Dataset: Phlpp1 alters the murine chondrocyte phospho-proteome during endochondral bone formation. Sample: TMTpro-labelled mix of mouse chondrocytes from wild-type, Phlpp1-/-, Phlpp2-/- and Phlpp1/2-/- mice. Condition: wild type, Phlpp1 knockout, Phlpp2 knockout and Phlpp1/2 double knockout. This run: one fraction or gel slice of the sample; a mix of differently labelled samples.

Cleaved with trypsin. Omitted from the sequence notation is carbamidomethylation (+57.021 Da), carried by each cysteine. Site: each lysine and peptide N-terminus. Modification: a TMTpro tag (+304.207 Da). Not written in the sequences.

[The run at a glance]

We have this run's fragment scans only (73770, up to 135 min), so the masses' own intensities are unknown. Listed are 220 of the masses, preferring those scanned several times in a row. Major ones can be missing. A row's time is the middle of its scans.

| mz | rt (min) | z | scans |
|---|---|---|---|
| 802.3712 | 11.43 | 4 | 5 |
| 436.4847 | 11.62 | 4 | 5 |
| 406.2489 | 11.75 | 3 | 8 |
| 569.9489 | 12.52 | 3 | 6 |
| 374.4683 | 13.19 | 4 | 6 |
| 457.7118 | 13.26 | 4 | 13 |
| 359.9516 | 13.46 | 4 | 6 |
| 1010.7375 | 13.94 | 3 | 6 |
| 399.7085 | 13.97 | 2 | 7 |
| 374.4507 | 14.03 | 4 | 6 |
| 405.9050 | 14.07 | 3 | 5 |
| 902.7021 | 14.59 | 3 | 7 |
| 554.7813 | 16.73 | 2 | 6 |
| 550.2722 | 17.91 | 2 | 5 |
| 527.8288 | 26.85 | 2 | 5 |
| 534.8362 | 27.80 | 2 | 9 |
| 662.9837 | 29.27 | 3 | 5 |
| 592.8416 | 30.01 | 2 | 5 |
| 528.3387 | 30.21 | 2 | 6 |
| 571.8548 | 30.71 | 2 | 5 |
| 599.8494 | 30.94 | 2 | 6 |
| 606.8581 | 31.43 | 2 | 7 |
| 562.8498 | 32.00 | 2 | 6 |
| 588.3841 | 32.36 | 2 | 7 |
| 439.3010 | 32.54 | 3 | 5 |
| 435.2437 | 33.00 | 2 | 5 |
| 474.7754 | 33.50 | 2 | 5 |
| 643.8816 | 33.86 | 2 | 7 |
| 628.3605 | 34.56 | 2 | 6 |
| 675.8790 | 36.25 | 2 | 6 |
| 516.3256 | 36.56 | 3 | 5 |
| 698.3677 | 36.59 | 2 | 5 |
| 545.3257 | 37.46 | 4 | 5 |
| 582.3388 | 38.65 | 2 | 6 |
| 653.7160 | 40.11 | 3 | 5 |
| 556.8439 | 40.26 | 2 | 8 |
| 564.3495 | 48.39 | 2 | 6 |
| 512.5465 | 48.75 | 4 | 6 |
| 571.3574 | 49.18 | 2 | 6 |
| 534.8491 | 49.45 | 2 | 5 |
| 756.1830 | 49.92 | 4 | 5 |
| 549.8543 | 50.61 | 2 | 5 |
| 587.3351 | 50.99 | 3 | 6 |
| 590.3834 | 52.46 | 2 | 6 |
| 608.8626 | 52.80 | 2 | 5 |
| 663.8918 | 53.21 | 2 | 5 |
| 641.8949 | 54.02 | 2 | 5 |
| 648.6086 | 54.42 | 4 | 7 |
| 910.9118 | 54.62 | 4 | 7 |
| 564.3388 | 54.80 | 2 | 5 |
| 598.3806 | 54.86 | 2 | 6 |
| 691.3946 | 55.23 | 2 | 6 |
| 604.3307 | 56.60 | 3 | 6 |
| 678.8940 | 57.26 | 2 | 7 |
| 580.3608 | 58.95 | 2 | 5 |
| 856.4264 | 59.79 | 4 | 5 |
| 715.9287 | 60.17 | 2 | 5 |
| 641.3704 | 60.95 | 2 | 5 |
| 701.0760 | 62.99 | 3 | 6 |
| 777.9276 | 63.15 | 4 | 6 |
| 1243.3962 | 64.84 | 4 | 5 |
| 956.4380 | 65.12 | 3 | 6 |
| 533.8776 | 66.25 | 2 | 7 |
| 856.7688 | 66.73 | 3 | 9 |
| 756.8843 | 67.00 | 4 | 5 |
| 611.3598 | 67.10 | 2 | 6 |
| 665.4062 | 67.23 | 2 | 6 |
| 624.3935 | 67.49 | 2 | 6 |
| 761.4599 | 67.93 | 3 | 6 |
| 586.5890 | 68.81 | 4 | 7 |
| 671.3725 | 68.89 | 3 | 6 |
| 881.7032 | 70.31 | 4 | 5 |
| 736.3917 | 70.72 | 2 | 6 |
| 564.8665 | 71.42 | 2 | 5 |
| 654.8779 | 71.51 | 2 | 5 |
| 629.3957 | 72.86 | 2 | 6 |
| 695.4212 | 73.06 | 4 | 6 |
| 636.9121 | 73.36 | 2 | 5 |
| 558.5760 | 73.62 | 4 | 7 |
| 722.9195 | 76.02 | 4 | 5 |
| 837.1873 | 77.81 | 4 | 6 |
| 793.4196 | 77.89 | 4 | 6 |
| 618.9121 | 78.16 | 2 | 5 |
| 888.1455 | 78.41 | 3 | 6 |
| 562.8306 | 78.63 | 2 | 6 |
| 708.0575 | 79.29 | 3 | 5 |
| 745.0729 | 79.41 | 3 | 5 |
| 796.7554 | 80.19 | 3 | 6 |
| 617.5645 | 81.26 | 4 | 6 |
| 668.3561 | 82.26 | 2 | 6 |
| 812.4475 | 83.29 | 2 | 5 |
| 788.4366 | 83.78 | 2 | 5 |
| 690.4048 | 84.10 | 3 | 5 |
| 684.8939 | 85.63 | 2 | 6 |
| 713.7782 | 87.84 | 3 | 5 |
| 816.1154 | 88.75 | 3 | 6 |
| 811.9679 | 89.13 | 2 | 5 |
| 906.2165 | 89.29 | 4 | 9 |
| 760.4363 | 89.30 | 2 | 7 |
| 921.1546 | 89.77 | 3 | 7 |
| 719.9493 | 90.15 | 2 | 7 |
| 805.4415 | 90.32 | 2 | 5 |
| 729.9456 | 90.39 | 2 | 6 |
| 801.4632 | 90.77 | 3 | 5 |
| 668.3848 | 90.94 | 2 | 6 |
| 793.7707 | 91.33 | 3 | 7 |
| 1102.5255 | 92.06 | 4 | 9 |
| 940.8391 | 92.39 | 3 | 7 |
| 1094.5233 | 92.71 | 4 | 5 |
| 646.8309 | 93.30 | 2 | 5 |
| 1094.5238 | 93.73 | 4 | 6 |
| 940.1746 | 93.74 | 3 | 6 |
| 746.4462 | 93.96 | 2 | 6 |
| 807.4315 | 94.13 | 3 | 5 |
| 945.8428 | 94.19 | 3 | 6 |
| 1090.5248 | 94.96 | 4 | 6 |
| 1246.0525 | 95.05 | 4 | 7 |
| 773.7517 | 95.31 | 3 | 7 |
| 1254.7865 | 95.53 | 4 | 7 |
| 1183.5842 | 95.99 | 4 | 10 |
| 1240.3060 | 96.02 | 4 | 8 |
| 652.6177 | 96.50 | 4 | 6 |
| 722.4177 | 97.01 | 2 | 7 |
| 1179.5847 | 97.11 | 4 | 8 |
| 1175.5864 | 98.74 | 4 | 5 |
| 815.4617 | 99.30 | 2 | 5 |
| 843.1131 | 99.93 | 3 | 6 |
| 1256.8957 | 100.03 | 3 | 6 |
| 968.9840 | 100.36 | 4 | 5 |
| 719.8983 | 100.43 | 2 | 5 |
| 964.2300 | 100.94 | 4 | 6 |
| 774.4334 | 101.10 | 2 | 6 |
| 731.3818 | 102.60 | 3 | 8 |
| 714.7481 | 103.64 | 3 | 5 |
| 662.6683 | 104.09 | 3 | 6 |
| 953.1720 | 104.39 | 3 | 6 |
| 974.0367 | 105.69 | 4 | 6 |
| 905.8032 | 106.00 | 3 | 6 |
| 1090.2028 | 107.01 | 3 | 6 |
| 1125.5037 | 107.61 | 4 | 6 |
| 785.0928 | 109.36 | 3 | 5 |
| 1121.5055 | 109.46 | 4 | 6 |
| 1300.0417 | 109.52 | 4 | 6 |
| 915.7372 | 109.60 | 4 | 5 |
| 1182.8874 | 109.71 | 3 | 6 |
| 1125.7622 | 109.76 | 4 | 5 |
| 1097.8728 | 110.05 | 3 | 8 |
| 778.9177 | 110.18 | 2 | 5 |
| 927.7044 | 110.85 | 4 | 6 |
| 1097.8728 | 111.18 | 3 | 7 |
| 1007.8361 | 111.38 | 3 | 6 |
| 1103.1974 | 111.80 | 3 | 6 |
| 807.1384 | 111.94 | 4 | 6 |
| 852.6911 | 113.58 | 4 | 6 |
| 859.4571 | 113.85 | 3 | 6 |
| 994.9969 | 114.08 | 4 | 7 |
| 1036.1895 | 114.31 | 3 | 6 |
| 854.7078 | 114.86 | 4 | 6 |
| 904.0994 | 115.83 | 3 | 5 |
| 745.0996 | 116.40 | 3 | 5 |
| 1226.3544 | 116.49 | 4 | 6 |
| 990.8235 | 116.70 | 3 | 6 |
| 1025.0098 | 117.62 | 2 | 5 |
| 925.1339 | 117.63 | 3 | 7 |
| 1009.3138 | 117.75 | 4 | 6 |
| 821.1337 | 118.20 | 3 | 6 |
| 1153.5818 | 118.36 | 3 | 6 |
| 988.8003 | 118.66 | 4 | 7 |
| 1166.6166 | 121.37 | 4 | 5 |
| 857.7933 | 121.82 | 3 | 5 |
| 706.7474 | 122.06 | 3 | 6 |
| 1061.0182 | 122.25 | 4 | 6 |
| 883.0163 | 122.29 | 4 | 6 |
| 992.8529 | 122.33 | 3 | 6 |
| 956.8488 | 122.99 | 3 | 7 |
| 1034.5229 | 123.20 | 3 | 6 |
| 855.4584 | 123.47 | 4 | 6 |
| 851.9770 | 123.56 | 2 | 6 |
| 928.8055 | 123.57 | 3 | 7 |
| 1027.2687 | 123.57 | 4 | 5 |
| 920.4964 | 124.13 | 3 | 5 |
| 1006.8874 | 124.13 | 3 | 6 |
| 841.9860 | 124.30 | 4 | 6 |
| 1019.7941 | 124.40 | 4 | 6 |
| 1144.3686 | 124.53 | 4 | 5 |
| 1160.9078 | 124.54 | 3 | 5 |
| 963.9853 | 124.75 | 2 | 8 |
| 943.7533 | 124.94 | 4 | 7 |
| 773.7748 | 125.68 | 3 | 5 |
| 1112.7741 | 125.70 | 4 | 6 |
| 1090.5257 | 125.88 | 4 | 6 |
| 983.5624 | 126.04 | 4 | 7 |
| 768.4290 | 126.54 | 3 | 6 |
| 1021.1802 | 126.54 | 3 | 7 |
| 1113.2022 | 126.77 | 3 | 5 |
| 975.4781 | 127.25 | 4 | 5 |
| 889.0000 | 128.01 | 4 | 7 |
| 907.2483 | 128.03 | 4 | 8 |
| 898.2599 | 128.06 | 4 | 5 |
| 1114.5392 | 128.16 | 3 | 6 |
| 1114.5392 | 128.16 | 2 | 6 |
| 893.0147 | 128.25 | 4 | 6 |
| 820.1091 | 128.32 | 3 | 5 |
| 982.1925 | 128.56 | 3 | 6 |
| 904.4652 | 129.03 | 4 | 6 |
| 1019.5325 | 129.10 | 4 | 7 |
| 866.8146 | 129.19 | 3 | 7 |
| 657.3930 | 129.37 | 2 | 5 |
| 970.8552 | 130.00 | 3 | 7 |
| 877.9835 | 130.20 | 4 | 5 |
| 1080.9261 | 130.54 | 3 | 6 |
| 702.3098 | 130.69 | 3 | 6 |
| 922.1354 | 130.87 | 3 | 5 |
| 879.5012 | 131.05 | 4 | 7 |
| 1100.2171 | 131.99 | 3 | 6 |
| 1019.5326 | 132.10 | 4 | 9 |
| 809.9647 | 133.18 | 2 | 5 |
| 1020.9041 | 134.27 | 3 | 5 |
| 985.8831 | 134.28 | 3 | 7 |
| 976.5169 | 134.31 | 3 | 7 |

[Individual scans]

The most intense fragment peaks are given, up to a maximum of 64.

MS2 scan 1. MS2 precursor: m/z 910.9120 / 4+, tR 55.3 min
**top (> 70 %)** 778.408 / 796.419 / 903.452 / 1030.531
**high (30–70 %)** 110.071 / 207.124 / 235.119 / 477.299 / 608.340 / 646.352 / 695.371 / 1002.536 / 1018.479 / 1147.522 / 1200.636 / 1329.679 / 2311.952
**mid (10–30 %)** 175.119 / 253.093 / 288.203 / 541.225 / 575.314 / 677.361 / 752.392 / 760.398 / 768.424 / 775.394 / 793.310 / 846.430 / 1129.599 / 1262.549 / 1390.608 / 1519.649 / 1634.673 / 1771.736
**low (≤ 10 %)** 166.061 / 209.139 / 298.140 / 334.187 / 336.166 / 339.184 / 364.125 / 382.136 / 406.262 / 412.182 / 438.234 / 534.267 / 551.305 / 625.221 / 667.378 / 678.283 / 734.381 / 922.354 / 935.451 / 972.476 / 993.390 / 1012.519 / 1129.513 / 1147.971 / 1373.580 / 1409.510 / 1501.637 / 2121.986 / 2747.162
Assignments: imm(H) 110.071 | y1+ 175.119 | int PH-CO 207.124 | int PH 235.119 | int HD 253.093 | y2+ 288.203 | int AEP 298.140 | int PHV 334.187 | int TPH 336.166 | int EHD-H2O 364.125 | int EHD 382.136 | b1+ 406.262 | int PAEN 412.182 | b2+ 477.299 | int PHVAE 534.267 | int PAENE 541.225 | y5+ 575.314 | b3+ 608.340 | y6+ 646.352 | a4+ 667.378 | b4-H2O+ 677.361 | int PAENEH 678.283 | b4+ 695.371 | a5+ 768.424 | y7+ 775.394 | b5-H2O+ 778.408 | b5+ 796.419 | y8+ 846.430 | y9+ 903.452 | b15++ 935.451 | a7+ 1002.536 | b7-H2O+ 1012.519 | y10+ 1018.479 | b7+ 1030.531 | y11-H2O+ 1129.513 | b8+ 1129.599 | y11+ 1147.522 | y21-NH3++ 1147.971 | b9+ 1200.636 | y12+ 1262.549 | b10+ 1329.679 | y13-NH3+ 1373.580 | y13+ 1390.608 | y14-H2O+ 1501.637 | y14+ 1519.649 | y15+ 1634.673 | y16+ 1771.736 | b17+ 2121.986 | y21+ 2311.952
Candidates:
1. TAMSTPHVAEPAENEHDEQDEN[Deamidated]GAEASAELR | high, 99%
Source protein: Moesin (Msn, P26041)

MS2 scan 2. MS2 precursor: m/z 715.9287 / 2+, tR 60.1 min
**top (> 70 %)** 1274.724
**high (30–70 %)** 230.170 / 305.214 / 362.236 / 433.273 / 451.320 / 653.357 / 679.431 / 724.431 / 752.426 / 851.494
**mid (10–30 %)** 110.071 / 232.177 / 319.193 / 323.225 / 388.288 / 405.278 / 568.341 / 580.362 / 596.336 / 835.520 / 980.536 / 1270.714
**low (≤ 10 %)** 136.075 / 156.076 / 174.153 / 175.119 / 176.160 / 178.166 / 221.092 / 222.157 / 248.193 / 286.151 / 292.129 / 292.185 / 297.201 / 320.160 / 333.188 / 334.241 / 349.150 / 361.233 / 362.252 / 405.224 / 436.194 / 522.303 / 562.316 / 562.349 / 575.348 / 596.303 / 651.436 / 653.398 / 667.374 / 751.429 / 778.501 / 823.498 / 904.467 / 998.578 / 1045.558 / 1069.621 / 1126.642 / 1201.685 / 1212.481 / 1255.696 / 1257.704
Assignments: imm(Y) 136.075 | int YG 221.092 | int AYG 292.129 | whole tag 305.214 | int YGV 320.160 | a1+ 334.241 | b1+ 362.236 | a2+ 405.278 | b2+ 433.273 | y1+ 451.320 | y2-H2O+ 562.349 | a3+ 568.341 | y2+ 580.362 | b3+ 596.336 | b4+ 653.357 | y3+ 679.431 | a5+ 724.431 | b5+ 752.426 | y4+ 778.501 | a6+ 823.498 | y5+ 835.520 | b6+ 851.494 | b7+ 980.536 | y6+ 998.578 | y7+ 1069.621
Candidates:
1. GAYGVVEK | high, 99%
Source protein: Dual specificity mitogen-activated protein kinase kinase 6 (Map2k6, P70236) (or a close relative)

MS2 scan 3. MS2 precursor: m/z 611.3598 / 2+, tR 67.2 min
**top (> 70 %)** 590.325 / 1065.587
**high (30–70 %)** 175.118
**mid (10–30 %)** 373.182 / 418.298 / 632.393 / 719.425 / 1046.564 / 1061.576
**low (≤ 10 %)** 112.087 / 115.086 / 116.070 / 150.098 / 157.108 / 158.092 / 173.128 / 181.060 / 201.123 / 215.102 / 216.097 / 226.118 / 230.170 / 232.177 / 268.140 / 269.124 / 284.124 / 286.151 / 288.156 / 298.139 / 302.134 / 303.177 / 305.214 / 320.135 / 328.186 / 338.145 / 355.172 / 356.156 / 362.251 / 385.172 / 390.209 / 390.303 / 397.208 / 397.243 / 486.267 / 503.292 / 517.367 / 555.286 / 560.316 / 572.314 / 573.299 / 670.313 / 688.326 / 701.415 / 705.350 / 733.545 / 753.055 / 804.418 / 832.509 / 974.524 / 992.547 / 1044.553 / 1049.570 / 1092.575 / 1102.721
Assignments: imm(R-NH3) 112.087 | y1-H2O+ 157.108 | y1-NH3+ 158.092 | int SL-CO 173.128 | y1+ 175.118 | int SL 201.123 | int VD 215.102 | int SQ 216.097 | int VDS-H2O 284.124 | y2-NH3+ 286.151 | int SLS 288.156 | int VDS 302.134 | y2+ 303.177 | whole tag 305.214 | y3-NH3+ 373.182 | y3+ 390.209 | a1+ 390.303 | b1+ 418.298 | y4-NH3+ 486.267 | y4+ 503.292 | b2+ 517.367 | y5-H2O+ 572.314 | y5-NH3+ 573.299 | y5+ 590.325 | b3+ 632.393 | y6-NH3+ 688.326 | b4-H2O+ 701.415 | y6+ 705.350 | b4+ 719.425 | y7+ 804.418 | b5+ 832.509
Candidates:
1. LVDSLSQR | high, 99%
Source protein: Septin-9 (Septin9, Q80UG5)

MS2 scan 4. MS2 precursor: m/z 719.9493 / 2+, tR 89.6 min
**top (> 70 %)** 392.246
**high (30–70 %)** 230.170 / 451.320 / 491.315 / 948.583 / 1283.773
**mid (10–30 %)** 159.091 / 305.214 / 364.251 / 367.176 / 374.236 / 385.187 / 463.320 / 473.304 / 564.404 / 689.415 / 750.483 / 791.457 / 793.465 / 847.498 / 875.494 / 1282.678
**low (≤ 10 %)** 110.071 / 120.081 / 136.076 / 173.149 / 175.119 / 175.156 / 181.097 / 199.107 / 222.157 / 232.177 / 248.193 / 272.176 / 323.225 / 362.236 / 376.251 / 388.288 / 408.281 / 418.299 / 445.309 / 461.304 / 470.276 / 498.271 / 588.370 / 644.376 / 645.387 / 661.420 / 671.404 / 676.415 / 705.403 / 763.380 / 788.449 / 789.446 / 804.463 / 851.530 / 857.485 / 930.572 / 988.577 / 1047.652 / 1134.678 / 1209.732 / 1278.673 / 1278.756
Assignments: imm(W) 159.091 | int PT-H2O 181.097 | int PT 199.107 | whole tag 305.214 | a1+ 364.251 | int PTW-H2O 367.176 | int PTW 385.187 | b1+ 392.246 | y1+ 451.320 | a2+ 463.320 | b2-H2O+ 473.304 | b2+ 491.315 | int PTWL 498.271 | y2+ 564.404 | b3+ 588.370 | a4+ 661.420 | b4-H2O+ 671.404 | b4+ 689.415 | y3+ 750.483 | a5+ 847.498 | y4+ 851.530 | b5-H2O+ 857.485 | b5+ 875.494 | y5-H2O+ 930.572 | y5+ 948.583 | b6+ 988.577 | y6+ 1047.652
Candidates:
1. SVPTWLK | high, 99%
Source protein: Small ribosomal subunit protein uS15 (Rps13, P62301)

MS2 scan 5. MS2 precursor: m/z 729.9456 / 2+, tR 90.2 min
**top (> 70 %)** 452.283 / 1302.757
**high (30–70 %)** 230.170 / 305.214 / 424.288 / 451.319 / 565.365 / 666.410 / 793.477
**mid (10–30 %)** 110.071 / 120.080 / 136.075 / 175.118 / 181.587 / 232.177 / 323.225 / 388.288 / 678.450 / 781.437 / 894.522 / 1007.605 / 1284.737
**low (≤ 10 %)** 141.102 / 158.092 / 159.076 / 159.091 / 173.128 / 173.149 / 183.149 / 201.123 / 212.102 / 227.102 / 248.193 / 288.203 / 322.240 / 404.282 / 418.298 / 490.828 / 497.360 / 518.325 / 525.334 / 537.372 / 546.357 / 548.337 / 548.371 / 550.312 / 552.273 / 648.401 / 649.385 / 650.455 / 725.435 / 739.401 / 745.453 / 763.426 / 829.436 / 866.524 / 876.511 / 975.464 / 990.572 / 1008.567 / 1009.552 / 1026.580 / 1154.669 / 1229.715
Assignments: imm(F) 120.080 | whole tag 305.214 | a1+ 424.288 | y1+ 451.319 | b1+ 452.283 | a2+ 537.372 | y2-NH3+ 548.337 | b2+ 565.365 | y3-H2O+ 648.401 | y3-NH3+ 649.385 | a3+ 650.455 | y3+ 666.410 | b3+ 678.450 | y4-H2O+ 763.426 | y4+ 781.437 | b4+ 793.477 | a5+ 866.524 | b5-H2O+ 876.511 | b5+ 894.522 | y6+ 1007.605 | b6+ 1008.567
Candidates:
1. FLLDTNK | medium, 65%
2. FIIDNTK | very low, 35%
Source protein: DNA replication licensing factor MCM6 (Mcm6, P97311), if the peptide is right

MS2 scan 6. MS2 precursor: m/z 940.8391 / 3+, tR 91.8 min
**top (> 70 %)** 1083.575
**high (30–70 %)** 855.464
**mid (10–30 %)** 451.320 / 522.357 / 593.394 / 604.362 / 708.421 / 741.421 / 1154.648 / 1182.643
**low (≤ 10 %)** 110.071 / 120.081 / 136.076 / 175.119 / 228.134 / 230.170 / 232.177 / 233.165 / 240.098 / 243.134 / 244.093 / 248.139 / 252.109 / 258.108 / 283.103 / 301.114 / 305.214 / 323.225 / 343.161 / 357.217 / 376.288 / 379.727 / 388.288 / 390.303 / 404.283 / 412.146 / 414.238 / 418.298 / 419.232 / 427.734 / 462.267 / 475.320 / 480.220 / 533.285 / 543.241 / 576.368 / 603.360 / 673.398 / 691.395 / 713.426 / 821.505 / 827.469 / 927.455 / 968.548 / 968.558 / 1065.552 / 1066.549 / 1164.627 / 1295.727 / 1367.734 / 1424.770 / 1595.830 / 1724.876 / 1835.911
Assignments: imm(H) 110.071 | imm(F) 120.081 | int NI 228.134 | int EQ-H2O 240.098 | int LE 243.134 | int NE 244.093 | int HN 252.109 | int EQ 258.108 | int EGN-H2O 283.103 | int EGN 301.114 | whole tag 305.214 | int NID 343.161 | a1+ 390.303 | b1+ 418.298 | b5-H2O++ 419.232 | y1+ 451.320 | b2+ 475.320 | int HNID 480.220 | y2+ 522.357 | b7-H2O++ 533.285 | a3+ 576.368 | y3+ 593.394 | b3+ 604.362 | y4-NH3+ 691.395 | y4+ 708.421 | a4+ 713.426 | b4+ 741.421 | y5+ 821.505 | a5+ 827.469 | b5+ 855.464 | b6+ 968.548 | b7-NH3+ 1066.549 | b7+ 1083.575 | a8+ 1154.648 | b8-H2O+ 1164.627 | b8+ 1182.643 | b9+ 1295.727 | b10+ 1424.770 | b12+ 1595.830 | b13+ 1724.876 | b14-NH3+ 1835.911
Candidates:
1. LGEHNIDVLEGNEQFIN[Deamidated]AAK | high, 99%
Source protein: Trypsin (P00761, Sus scrofa), a common contaminant

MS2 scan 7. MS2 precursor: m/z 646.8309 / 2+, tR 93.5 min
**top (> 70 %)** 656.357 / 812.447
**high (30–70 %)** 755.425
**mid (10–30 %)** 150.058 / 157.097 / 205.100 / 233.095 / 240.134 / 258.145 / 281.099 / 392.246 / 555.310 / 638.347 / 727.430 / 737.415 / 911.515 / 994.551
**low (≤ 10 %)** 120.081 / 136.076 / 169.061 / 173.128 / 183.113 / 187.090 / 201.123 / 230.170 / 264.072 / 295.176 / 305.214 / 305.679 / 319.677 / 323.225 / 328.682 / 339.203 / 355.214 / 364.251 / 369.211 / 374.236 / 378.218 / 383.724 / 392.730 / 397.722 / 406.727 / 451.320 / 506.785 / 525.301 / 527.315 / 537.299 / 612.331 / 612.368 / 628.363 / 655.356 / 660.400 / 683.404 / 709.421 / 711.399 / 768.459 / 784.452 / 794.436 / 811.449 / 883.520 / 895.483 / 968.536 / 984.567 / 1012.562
Assignments: imm(Y) 136.076 | y1+ 150.058 | int VG 157.097 | int TV-CO 173.128 | int TV-H2O 183.113 | int TV 201.123 | int TM-CO 205.100 | int TM 233.095 | int TVG-H2O 240.134 | int TVG 258.145 | y2+ 281.099 | whole tag 305.214 | a1+ 364.251 | b1+ 392.246 | a2+ 527.315 | b2-H2O+ 537.299 | b2+ 555.310 | a3+ 628.363 | b3-H2O+ 638.347 | b3+ 656.357 | a4+ 727.430 | b4-H2O+ 737.415 | b4+ 755.425 | a5+ 784.452 | b5-H2O+ 794.436 | b5+ 812.447 | a6+ 883.520 | b6+ 911.515 | a7+ 984.567 | b7-H2O+ 994.551 | b7+ 1012.562
Candidates:
1. SYTVGVTMM | high, 99%
Source protein: Serpin H1 (Serpinh1, P19324)

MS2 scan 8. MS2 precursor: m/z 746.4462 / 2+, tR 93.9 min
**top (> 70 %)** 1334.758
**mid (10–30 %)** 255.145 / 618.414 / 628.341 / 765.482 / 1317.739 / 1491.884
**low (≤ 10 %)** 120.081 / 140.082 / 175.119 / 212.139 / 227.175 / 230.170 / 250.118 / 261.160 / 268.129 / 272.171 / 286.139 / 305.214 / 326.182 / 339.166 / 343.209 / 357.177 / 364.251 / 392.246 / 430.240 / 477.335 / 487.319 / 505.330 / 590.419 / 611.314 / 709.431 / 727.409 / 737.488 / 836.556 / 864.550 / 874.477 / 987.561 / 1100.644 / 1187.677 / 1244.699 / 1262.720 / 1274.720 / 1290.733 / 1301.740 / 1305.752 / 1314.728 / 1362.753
Assignments: imm(F) 120.081 | y1+ 175.119 | y2-NH3+ 255.145 | int PTS-H2O 268.129 | y2+ 272.171 | int PTS 286.139 | whole tag 305.214 | y3-NH3+ 326.182 | y3+ 343.209 | int PTSA 357.177 | a1+ 364.251 | b1+ 392.246 | y4+ 430.240 | a2+ 477.335 | b2-H2O+ 487.319 | b2+ 505.330 | a3+ 590.419 | y6-NH3+ 611.314 | b3+ 618.414 | y6+ 628.341 | y7+ 727.409 | a4+ 737.488 | b4+ 765.482 | a5+ 836.556 | b5+ 864.550 | y8+ 874.477 | y9+ 987.561 | y10+ 1100.644 | prec+ 1491.884
Candidates:
1. SILFVPTSAPR | high, 99%
Source protein: Endoplasmin (Hsp90b1, P08113)

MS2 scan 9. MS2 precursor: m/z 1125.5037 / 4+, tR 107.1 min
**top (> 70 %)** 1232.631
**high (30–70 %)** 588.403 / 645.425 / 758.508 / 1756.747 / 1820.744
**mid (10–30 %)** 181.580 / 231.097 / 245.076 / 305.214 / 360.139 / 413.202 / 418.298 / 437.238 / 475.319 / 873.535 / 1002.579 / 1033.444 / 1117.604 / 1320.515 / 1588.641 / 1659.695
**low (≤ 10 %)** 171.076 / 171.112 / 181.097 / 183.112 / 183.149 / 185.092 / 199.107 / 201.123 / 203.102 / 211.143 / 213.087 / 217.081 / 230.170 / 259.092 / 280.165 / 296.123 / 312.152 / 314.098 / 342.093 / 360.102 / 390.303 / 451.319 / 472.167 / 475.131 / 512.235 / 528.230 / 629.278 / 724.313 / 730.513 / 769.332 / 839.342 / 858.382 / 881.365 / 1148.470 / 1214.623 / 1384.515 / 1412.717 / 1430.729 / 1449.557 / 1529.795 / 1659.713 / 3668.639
Assignments: int GL 171.112 | int PT-H2O 181.097 | int TV-H2O 183.112 | int PL-CO 183.149 | int DP-CO 185.092 | int PT 199.107 | int TV 201.123 | int TE-CO 203.102 | int PL 211.143 | int DP 213.087 | int DT 217.081 | int TE 231.097 | int DE 245.076 | int EE 259.092 | whole tag 305.214 | int DED-H2O 342.093 | int DED 360.102 | int TEE 360.139 | a1+ 390.303 | int DPTV 413.202 | b1+ 418.298 | int PPLE 437.238 | int DEDD 475.131 | b2+ 475.319 | int PLEGD 512.235 | int PTVDD 528.230 | b3+ 588.403 | int PTVDDT 629.278 | b4+ 645.425 | a5+ 730.513 | b5+ 758.508 | b6+ 873.535 | y7+ 881.365 | b7+ 1002.579 | y9-CH4SO+ 1033.444 | b8+ 1117.604 | y10-CH4SO+ 1148.470 | b9-H2O+ 1214.623 | b9+ 1232.631 | y12-CH4SO+ 1320.515 | y12+ 1384.515 | b11-H2O+ 1412.717 | b11+ 1430.729 | y13-CH4SO+ 1449.557 | b12+ 1529.795 | y15-CH4SO+ 1659.695 | y16-CH4SO+ 1756.747 | y16+ 1820.744
Candidates:
1. LGLGIDEDDPTVDDTSAAVTEEMPPLEGDDDTSRM[Oxidation]EEVD | fairly high, 90%
Source protein: Heat shock protein HSP 90-alpha (Hsp90aa1, P07901)

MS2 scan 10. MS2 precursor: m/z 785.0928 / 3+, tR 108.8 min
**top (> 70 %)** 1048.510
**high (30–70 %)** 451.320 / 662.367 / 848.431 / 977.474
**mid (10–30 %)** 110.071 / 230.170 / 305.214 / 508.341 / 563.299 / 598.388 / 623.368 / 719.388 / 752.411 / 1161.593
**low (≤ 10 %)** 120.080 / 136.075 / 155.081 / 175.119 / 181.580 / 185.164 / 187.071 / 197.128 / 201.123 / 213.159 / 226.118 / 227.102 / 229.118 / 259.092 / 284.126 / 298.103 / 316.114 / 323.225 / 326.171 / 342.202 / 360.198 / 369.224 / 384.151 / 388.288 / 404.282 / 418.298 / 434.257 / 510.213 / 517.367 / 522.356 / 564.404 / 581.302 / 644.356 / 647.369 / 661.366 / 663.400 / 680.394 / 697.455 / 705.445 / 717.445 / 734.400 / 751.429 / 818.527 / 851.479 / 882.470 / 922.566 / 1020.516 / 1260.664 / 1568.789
Assignments: int IV-CO 185.164 | int GE 187.071 | int EV-CO 201.123 | int IV 213.159 | int EV 229.118 | int EE 259.092 | int GEE-H2O 298.103 | whole tag 305.214 | int GEE 316.114 | int IVE 342.202 | b1+ 434.257 | y1+ 451.320 | y2+ 508.341 | b2+ 563.299 | y3+ 623.368 | b3-H2O+ 644.356 | b3+ 662.367 | y10-NH3++ 680.394 | b4+ 719.388 | y4-H2O+ 734.400 | y4+ 752.411 | b5+ 848.431 | y5+ 851.479 | b6+ 977.474 | a7+ 1020.516 | b7+ 1048.510 | b8+ 1161.593 | b9+ 1260.664
Candidates:
1. EEVGEEAIVELVEN[Deamidated]GK | high, 99%
Source protein: Myosin-9 (Myh9, Q8VDD5)

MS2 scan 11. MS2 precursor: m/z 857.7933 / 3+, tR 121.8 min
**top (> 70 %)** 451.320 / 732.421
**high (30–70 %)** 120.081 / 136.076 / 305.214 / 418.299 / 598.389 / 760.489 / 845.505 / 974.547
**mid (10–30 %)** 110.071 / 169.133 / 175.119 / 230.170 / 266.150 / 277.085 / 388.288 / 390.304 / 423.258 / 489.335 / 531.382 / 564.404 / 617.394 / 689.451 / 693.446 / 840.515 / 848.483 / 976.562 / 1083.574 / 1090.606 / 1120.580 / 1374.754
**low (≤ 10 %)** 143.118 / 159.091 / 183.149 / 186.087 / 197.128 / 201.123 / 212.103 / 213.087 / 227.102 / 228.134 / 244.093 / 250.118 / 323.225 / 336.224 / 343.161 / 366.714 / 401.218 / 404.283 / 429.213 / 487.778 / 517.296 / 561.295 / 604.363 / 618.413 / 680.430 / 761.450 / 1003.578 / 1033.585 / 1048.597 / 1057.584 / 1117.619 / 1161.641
Assignments: imm(F) 120.081 | imm(Y) 136.076 | int IN 228.134 | int QD 244.093 | int EM[Oxidation] 277.085 | whole tag 305.214 | a1+ 390.304 | b1+ 418.299 | y1+ 451.320 | b2+ 489.335 | y2+ 564.404 | b3+ 617.394 | y3+ 693.446 | b4+ 732.421 | y4+ 840.515 | b5+ 845.505 | b6+ 974.547 | y5+ 1003.578 | b7-CH4SO+ 1057.584 | y6+ 1117.619
Candidates:
1. IAQDLEM[Oxidation]YGINYFEIK | high, 99%
Source protein: Ezrin (Ezr, P26040)

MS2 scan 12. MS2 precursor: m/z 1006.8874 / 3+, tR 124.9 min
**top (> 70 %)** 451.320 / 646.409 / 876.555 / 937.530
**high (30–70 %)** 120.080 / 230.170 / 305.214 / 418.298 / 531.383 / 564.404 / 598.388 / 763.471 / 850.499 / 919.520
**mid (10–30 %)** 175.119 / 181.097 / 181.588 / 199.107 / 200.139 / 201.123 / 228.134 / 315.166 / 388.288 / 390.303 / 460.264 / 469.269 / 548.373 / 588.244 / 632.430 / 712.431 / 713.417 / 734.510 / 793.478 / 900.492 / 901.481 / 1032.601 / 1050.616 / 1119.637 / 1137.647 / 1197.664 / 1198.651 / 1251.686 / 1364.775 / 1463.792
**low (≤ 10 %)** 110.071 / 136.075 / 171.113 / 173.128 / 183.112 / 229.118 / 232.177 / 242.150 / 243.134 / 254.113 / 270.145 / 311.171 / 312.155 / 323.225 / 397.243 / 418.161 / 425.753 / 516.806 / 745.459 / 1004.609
Assignments: imm(F) 120.080 | int PT-CO 171.113 | int SL-CO 173.128 | int PT-H2O 181.097 | int SL-H2O 183.112 | int PT 199.107 | int NL-CO 200.139 | int SL 201.123 | int NL 228.134 | int LD 229.118 | int LQ 242.150 | whole tag 305.214 | int LSN 315.166 | a1+ 390.303 | b1+ 418.298 | y1+ 451.320 | b2+ 531.383 | y2+ 598.388 | b3+ 646.409 | y3+ 713.417 | b4+ 793.478 | b5+ 850.499 | y5+ 901.481 | b6-H2O+ 919.520 | b6+ 937.530 | b7-H2O+ 1032.601 | b7+ 1050.616 | b8-H2O+ 1119.637 | b8+ 1137.647 | y8+ 1198.651 | b9+ 1251.686 | b10+ 1364.775
Candidates:
1. LLDFGSLSNLQVTQPTVGMN[Deamidated]FK | fairly high, 95%
Source protein: Small ribosomal subunit protein eS17 (Rps17, P63276)

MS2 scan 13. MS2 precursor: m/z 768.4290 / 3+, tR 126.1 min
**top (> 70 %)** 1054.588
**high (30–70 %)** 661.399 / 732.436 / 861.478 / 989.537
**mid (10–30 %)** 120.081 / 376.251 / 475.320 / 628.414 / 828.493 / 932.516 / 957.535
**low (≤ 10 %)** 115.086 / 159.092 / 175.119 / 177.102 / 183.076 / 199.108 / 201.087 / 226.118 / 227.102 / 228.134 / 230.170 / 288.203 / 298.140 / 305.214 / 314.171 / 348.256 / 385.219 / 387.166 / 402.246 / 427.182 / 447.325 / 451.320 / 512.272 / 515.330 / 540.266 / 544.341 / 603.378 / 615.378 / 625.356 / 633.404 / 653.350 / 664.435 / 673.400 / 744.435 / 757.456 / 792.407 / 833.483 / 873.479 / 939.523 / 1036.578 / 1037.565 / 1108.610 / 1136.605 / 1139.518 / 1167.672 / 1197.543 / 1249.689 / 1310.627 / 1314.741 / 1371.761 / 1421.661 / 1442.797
Assignments: imm(F) 120.081 | imm(W) 159.092 | y1+ 175.119 | int AE-H2O 183.076 | int PE-CO 199.108 | int AE 201.087 | int PE 227.102 | int LN 228.134 | y2+ 288.203 | int PEA 298.140 | whole tag 305.214 | int AEL 314.171 | a1+ 348.256 | b1+ 376.251 | y3-NH3+ 385.219 | int WAE 387.166 | y3+ 402.246 | int PEAE 427.182 | a2+ 447.325 | b2+ 475.320 | y4+ 515.330 | int PEAEL 540.266 | y5+ 628.414 | a3+ 633.404 | int PEAELL 653.350 | b3+ 661.399 | b4+ 732.436 | y6+ 757.456 | y7+ 828.493 | a5+ 833.483 | b5+ 861.478 | b6+ 932.516 | y8-H2O+ 939.523 | y8+ 957.535 | b7+ 989.537 | y9-H2O+ 1036.578 | y9-NH3+ 1037.565 | y9+ 1054.588 | a8+ 1108.610 | b8+ 1136.605 | y10+ 1167.672 | b9+ 1249.689 | y11+ 1314.741 | y12+ 1371.761 | y13+ 1442.797
Candidates:
1. AVWAEAGFLPEAELLNLR | high, 99%
Source protein: Transketolase (Tkt, P40142)

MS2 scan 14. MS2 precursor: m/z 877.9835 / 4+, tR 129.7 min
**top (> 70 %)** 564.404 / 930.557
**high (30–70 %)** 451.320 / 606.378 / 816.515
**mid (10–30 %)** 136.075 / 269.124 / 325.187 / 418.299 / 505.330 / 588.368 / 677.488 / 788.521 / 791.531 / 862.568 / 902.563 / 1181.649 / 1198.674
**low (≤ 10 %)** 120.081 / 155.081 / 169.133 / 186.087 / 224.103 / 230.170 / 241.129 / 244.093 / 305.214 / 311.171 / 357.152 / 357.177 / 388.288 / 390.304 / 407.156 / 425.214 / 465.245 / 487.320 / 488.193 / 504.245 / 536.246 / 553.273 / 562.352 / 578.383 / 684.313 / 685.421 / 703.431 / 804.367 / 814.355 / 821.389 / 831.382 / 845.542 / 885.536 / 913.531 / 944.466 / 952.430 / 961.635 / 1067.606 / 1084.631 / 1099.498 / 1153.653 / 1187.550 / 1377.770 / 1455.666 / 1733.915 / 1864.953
Assignments: imm(F) 120.081 | imm(Y) 136.075 | int PG 155.081 | int AN 186.087 | int QD 244.093 | int NPG 269.124 | whole tag 305.214 | int NPV 311.171 | int PLN 325.187 | int NNQ 357.152 | int IQD 357.177 | a1+ 390.304 | int QDY 407.156 | b1+ 418.299 | int NPVN 425.214 | y1+ 451.320 | int PGNPV 465.245 | b2-H2O+ 487.320 | int NNQM 488.193 | int FIQD 504.245 | b2+ 505.330 | int PVNNQ 553.273 | y2+ 564.404 | a3+ 578.383 | b3-H2O+ 588.368 | b3+ 606.378 | y3+ 677.488 | int PVNNQM 684.313 | b4-H2O+ 685.421 | b4+ 703.431 | a5+ 788.521 | y4+ 791.531 | b5+ 816.515 | y5-NH3+ 845.542 | y5+ 862.568 | a6+ 902.563 | b6-NH3+ 913.531 | b6+ 930.557 | y6+ 961.635 | b8-NH3+ 1067.606 | b8+ 1084.631 | b9-NH3+ 1181.649 | b9+ 1198.674 | b11-NH3+ 1377.770 | b14-NH3+ 1733.915 | b15-NH3+ 1864.953
Candidates:
1. ISTPLNPGNPVNNQMFIQDYVANLLK | high, 99%
Source protein: Exportin-1 (Xpo1, Q6P5F9)

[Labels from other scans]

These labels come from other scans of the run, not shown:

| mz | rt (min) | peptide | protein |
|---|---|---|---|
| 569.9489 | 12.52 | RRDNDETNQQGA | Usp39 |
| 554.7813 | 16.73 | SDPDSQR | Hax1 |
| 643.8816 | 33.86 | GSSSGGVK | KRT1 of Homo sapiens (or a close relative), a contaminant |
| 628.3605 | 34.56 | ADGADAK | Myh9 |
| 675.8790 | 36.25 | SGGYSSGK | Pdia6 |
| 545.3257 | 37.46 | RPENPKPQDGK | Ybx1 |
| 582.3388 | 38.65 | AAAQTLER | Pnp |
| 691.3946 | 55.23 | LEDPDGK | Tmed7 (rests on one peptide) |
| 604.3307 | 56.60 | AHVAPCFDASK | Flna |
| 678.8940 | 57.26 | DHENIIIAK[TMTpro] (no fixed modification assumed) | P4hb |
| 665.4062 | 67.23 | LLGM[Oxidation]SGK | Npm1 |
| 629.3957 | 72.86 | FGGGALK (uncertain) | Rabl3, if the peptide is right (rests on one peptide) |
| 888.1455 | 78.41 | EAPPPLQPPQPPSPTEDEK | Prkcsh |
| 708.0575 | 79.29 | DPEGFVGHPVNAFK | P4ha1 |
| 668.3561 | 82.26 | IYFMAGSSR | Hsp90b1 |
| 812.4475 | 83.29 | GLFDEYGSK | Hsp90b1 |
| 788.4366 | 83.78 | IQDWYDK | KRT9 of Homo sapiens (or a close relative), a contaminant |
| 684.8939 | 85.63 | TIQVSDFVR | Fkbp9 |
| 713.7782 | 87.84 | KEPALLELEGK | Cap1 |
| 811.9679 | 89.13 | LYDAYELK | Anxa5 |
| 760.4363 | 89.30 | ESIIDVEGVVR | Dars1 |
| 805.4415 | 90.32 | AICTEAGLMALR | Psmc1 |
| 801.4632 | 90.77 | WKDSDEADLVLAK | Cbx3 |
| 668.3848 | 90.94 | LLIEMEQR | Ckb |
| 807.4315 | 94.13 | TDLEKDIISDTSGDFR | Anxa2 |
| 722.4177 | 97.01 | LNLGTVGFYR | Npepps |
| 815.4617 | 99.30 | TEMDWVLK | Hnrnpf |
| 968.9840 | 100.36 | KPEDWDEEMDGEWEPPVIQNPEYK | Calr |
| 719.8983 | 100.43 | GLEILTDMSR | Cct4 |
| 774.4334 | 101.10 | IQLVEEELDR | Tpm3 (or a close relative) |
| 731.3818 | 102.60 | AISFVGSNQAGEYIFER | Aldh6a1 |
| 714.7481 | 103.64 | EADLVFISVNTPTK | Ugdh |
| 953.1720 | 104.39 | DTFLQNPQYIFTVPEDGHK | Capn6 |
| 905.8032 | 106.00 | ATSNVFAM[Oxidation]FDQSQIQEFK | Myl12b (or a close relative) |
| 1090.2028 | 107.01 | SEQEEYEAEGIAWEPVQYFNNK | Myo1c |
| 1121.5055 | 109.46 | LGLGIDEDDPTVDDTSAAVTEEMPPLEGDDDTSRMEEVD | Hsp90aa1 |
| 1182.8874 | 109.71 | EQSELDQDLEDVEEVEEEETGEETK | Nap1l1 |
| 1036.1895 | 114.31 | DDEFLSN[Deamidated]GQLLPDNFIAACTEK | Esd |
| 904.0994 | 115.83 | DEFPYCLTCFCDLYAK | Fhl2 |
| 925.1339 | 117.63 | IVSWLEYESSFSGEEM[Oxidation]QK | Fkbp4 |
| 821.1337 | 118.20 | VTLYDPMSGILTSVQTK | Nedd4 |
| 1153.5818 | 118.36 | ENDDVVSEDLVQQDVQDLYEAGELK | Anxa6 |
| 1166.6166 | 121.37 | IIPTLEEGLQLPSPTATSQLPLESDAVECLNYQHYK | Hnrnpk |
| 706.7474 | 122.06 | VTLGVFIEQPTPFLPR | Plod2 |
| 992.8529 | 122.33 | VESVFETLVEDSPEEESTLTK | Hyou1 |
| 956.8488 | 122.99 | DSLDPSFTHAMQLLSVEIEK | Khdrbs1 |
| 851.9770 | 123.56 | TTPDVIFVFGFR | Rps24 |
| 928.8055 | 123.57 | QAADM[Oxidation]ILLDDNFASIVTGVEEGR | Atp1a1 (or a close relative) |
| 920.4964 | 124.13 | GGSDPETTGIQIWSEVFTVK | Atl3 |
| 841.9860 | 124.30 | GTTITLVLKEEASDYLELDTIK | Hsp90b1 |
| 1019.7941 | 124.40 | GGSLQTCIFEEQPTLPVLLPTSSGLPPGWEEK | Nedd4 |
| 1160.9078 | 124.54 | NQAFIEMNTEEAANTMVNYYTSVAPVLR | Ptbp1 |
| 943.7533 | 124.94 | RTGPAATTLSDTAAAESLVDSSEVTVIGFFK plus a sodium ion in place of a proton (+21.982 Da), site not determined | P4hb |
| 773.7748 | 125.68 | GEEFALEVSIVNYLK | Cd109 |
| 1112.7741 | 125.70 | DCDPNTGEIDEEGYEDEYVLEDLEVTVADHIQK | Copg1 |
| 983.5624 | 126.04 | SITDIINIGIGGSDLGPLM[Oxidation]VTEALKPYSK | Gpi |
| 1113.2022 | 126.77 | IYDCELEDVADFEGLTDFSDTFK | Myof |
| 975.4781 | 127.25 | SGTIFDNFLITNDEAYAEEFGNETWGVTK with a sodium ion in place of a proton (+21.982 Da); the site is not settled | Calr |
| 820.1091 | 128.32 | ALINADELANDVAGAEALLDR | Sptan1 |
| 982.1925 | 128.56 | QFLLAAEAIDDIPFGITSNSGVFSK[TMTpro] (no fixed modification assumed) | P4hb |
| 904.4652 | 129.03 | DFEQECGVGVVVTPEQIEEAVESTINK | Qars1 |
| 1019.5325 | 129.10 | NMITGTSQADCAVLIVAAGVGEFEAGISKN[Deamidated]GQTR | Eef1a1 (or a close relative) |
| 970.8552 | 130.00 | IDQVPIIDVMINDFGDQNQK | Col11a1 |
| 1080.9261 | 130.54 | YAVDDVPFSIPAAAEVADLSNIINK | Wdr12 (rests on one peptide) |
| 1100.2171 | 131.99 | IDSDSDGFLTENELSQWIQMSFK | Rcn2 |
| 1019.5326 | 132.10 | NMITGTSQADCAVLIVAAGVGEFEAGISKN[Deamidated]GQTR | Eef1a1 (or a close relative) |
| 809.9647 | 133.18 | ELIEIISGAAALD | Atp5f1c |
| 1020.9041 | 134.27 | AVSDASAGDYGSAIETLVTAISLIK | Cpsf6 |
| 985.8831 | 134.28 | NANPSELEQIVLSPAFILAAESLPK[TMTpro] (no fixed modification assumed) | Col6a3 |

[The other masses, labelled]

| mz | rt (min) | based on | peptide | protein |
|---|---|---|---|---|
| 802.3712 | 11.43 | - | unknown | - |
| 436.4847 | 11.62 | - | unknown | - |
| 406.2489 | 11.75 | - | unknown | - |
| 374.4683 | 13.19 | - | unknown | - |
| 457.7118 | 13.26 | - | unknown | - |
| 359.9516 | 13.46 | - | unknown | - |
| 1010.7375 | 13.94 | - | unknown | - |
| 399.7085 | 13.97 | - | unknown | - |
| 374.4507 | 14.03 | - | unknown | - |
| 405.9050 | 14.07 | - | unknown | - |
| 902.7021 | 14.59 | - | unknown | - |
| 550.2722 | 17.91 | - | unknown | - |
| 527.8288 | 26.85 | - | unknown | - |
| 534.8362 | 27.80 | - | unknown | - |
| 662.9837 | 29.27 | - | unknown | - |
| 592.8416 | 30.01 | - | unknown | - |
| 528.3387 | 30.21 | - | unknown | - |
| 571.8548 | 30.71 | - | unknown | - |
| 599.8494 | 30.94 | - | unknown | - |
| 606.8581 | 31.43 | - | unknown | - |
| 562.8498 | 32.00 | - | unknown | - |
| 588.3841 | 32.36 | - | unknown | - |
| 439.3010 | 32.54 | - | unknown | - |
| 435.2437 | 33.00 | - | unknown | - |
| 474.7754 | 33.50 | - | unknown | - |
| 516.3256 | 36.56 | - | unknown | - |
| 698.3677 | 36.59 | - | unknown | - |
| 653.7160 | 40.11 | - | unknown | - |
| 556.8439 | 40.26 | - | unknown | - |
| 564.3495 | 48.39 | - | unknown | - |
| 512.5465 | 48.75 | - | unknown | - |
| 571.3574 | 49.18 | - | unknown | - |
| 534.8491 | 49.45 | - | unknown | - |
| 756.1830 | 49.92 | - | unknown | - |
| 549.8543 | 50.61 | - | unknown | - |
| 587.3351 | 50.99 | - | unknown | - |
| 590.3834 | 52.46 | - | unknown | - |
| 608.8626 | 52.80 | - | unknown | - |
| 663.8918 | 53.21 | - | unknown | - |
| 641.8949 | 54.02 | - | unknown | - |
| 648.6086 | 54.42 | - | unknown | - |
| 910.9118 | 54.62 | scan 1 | TAMSTPHVAEPAENEHDEQDEN[Deamidated]GAEASAELR | Msn |
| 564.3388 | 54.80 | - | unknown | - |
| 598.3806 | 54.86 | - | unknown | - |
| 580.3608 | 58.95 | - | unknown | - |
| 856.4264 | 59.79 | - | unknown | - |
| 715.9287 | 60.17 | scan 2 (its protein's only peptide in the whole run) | GAYGVVEK | Map2k6 (or a close relative) (rests on one peptide) |
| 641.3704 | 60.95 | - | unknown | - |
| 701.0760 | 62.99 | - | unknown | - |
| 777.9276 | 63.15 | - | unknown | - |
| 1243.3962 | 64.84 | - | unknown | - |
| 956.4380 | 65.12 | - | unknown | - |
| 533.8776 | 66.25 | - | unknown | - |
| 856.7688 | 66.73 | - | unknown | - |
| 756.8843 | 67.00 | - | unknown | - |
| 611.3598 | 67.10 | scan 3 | LVDSLSQR | Septin9 |
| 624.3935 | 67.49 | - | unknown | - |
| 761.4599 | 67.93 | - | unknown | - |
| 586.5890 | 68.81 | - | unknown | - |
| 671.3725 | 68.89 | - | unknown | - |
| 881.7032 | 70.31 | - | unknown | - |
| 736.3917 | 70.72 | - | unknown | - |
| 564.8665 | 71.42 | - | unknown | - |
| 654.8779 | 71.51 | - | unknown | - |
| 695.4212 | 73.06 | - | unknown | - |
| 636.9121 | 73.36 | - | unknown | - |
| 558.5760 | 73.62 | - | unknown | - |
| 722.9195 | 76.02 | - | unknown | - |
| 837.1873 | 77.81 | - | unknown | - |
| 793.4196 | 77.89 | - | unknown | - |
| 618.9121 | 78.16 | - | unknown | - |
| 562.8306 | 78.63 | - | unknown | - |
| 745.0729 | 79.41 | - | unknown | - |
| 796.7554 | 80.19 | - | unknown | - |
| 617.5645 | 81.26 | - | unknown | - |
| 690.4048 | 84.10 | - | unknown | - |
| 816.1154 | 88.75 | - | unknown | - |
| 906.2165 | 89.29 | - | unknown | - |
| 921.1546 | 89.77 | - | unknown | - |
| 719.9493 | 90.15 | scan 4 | SVPTWLK | Rps13 |
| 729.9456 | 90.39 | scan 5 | FLLDTNK (uncertain) | Mcm6, if the peptide is right |
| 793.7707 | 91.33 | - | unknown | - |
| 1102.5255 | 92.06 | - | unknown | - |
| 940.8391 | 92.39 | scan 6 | LGEHNIDVLEGNEQFIN[Deamidated]AAK | Trypsin (P00761) of Sus scrofa, a contaminant |
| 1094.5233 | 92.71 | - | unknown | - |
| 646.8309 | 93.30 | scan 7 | SYTVGVTMM | Serpinh1 |
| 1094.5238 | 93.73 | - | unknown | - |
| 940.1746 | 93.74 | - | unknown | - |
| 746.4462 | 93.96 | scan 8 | SILFVPTSAPR | Hsp90b1 |
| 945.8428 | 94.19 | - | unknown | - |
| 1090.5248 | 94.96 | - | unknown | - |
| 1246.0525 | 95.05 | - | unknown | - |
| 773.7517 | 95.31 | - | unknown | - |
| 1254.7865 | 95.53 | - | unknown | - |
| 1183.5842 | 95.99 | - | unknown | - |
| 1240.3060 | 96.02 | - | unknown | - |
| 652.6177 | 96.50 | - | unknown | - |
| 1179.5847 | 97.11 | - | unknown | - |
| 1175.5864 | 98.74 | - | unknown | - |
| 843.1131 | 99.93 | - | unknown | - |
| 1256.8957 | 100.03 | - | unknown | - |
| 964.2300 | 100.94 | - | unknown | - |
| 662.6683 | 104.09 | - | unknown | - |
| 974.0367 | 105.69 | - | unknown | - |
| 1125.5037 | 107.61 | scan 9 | LGLGIDEDDPTVDDTSAAVTEEMPPLEGDDDTSRM[Oxidation]EEVD | Hsp90aa1 |
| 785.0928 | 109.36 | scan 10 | EEVGEEAIVELVEN[Deamidated]GK | Myh9 |
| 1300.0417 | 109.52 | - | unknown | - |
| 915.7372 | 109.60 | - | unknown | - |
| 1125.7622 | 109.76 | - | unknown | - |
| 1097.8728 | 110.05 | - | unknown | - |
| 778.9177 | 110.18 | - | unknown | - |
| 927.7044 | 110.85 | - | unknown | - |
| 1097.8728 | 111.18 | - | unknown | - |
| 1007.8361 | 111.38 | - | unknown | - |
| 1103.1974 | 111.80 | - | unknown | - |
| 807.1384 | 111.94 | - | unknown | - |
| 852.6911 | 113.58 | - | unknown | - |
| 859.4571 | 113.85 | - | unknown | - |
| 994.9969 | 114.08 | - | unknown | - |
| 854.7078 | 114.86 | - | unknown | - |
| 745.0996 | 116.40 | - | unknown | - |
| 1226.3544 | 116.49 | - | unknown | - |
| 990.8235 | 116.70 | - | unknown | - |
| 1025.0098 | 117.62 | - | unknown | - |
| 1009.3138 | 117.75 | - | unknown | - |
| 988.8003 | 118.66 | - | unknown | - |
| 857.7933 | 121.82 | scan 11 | IAQDLEM[Oxidation]YGINYFEIK | Ezr |
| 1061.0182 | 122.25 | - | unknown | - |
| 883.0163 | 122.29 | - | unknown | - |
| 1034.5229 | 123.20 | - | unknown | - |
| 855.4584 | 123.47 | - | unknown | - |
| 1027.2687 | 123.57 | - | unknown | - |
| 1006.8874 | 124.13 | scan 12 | LLDFGSLSNLQVTQPTVGMN[Deamidated]FK | Rps17 |
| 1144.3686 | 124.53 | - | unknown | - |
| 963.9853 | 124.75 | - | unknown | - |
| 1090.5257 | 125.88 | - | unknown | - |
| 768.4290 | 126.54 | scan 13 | AVWAEAGFLPEAELLNLR | Tkt |
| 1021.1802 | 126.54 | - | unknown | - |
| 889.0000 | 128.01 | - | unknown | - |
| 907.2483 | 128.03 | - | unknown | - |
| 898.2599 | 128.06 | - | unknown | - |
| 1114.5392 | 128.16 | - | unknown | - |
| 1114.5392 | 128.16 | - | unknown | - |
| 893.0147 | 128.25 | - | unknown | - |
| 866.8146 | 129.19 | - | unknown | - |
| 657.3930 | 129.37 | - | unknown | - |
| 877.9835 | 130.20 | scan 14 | ISTPLNPGNPVNNQMFIQDYVANLLK | Xpo1 |
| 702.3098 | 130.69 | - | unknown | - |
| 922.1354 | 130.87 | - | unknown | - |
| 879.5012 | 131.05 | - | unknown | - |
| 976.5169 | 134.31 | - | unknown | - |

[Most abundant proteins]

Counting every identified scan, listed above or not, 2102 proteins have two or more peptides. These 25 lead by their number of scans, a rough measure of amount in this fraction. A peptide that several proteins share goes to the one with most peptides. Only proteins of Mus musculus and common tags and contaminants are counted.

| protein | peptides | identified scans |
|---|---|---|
| Collagen alpha-1(II) chain (Col2a1, P28481) | 34 | 122 |
| Plectin (Plec, Q9QXS1) | 57 | 116 |
| Pyruvate kinase PKM (Pkm, P52480) | 25 | 112 |
| AHNAK nucleoprotein (Ahnak, E9Q616) | 44 | 101 |
| Myosin-9 (Myh9, Q8VDD5) | 35 | 96 |
| Actin, cytoplasmic 1 (Actb, P60710) (or a close relative) | 17 | 85 |
| Endoplasmin (Hsp90b1, P08113) | 22 | 84 |
| Calreticulin (Calr, P14211) | 14 | 84 |
| Protein disulfide-isomerase (P4hb, P09103) | 23 | 81 |
| Cytoplasmic dynein 1 heavy chain 1 (Dync1h1, Q9JHU4) | 41 | 74 |
| Collagen alpha-3(VI) chain (Col6a3, E9PWQ3) | 35 | 68 |
| Serpin H1 (Serpinh1, P19324) | 19 | 66 |
| Talin-1 (Tln1, P26039) | 33 | 65 |
| Fibronectin (Fn1, P11276) | 26 | 64 |
| Elongation factor 2 (Eef2, P58252) | 21 | 64 |
| Elongation factor 1-alpha 1 (Eef1a1, P10126) | 23 | 63 |
| Endoplasmic reticulum chaperone BiP (Hspa5, P20029) | 23 | 63 |
| Trypsin (P00761, Sus scrofa), a common contaminant | 11 | 62 |
| Clathrin heavy chain 1 (Cltc, Q68FD5) | 35 | 61 |
| Glyceraldehyde-3-phosphate dehydrogenase (Gapdh, P16858) | 16 | 61 |
| Keratin, type I cytoskeletal 9 (KRT9, P35527, Homo sapiens), a common contaminant | 19 | 60 |
| 60 kDa heat shock protein, mitochondrial (Hspd1, P63038) | 9 | 59 |
| Filamin-A (Flna, Q8BTM8) | 28 | 58 |
| Alpha-enolase (Eno1, P17182) | 20 | 58 |
| Triosephosphate isomerase (Tpi1, P17751) | 10 | 54 |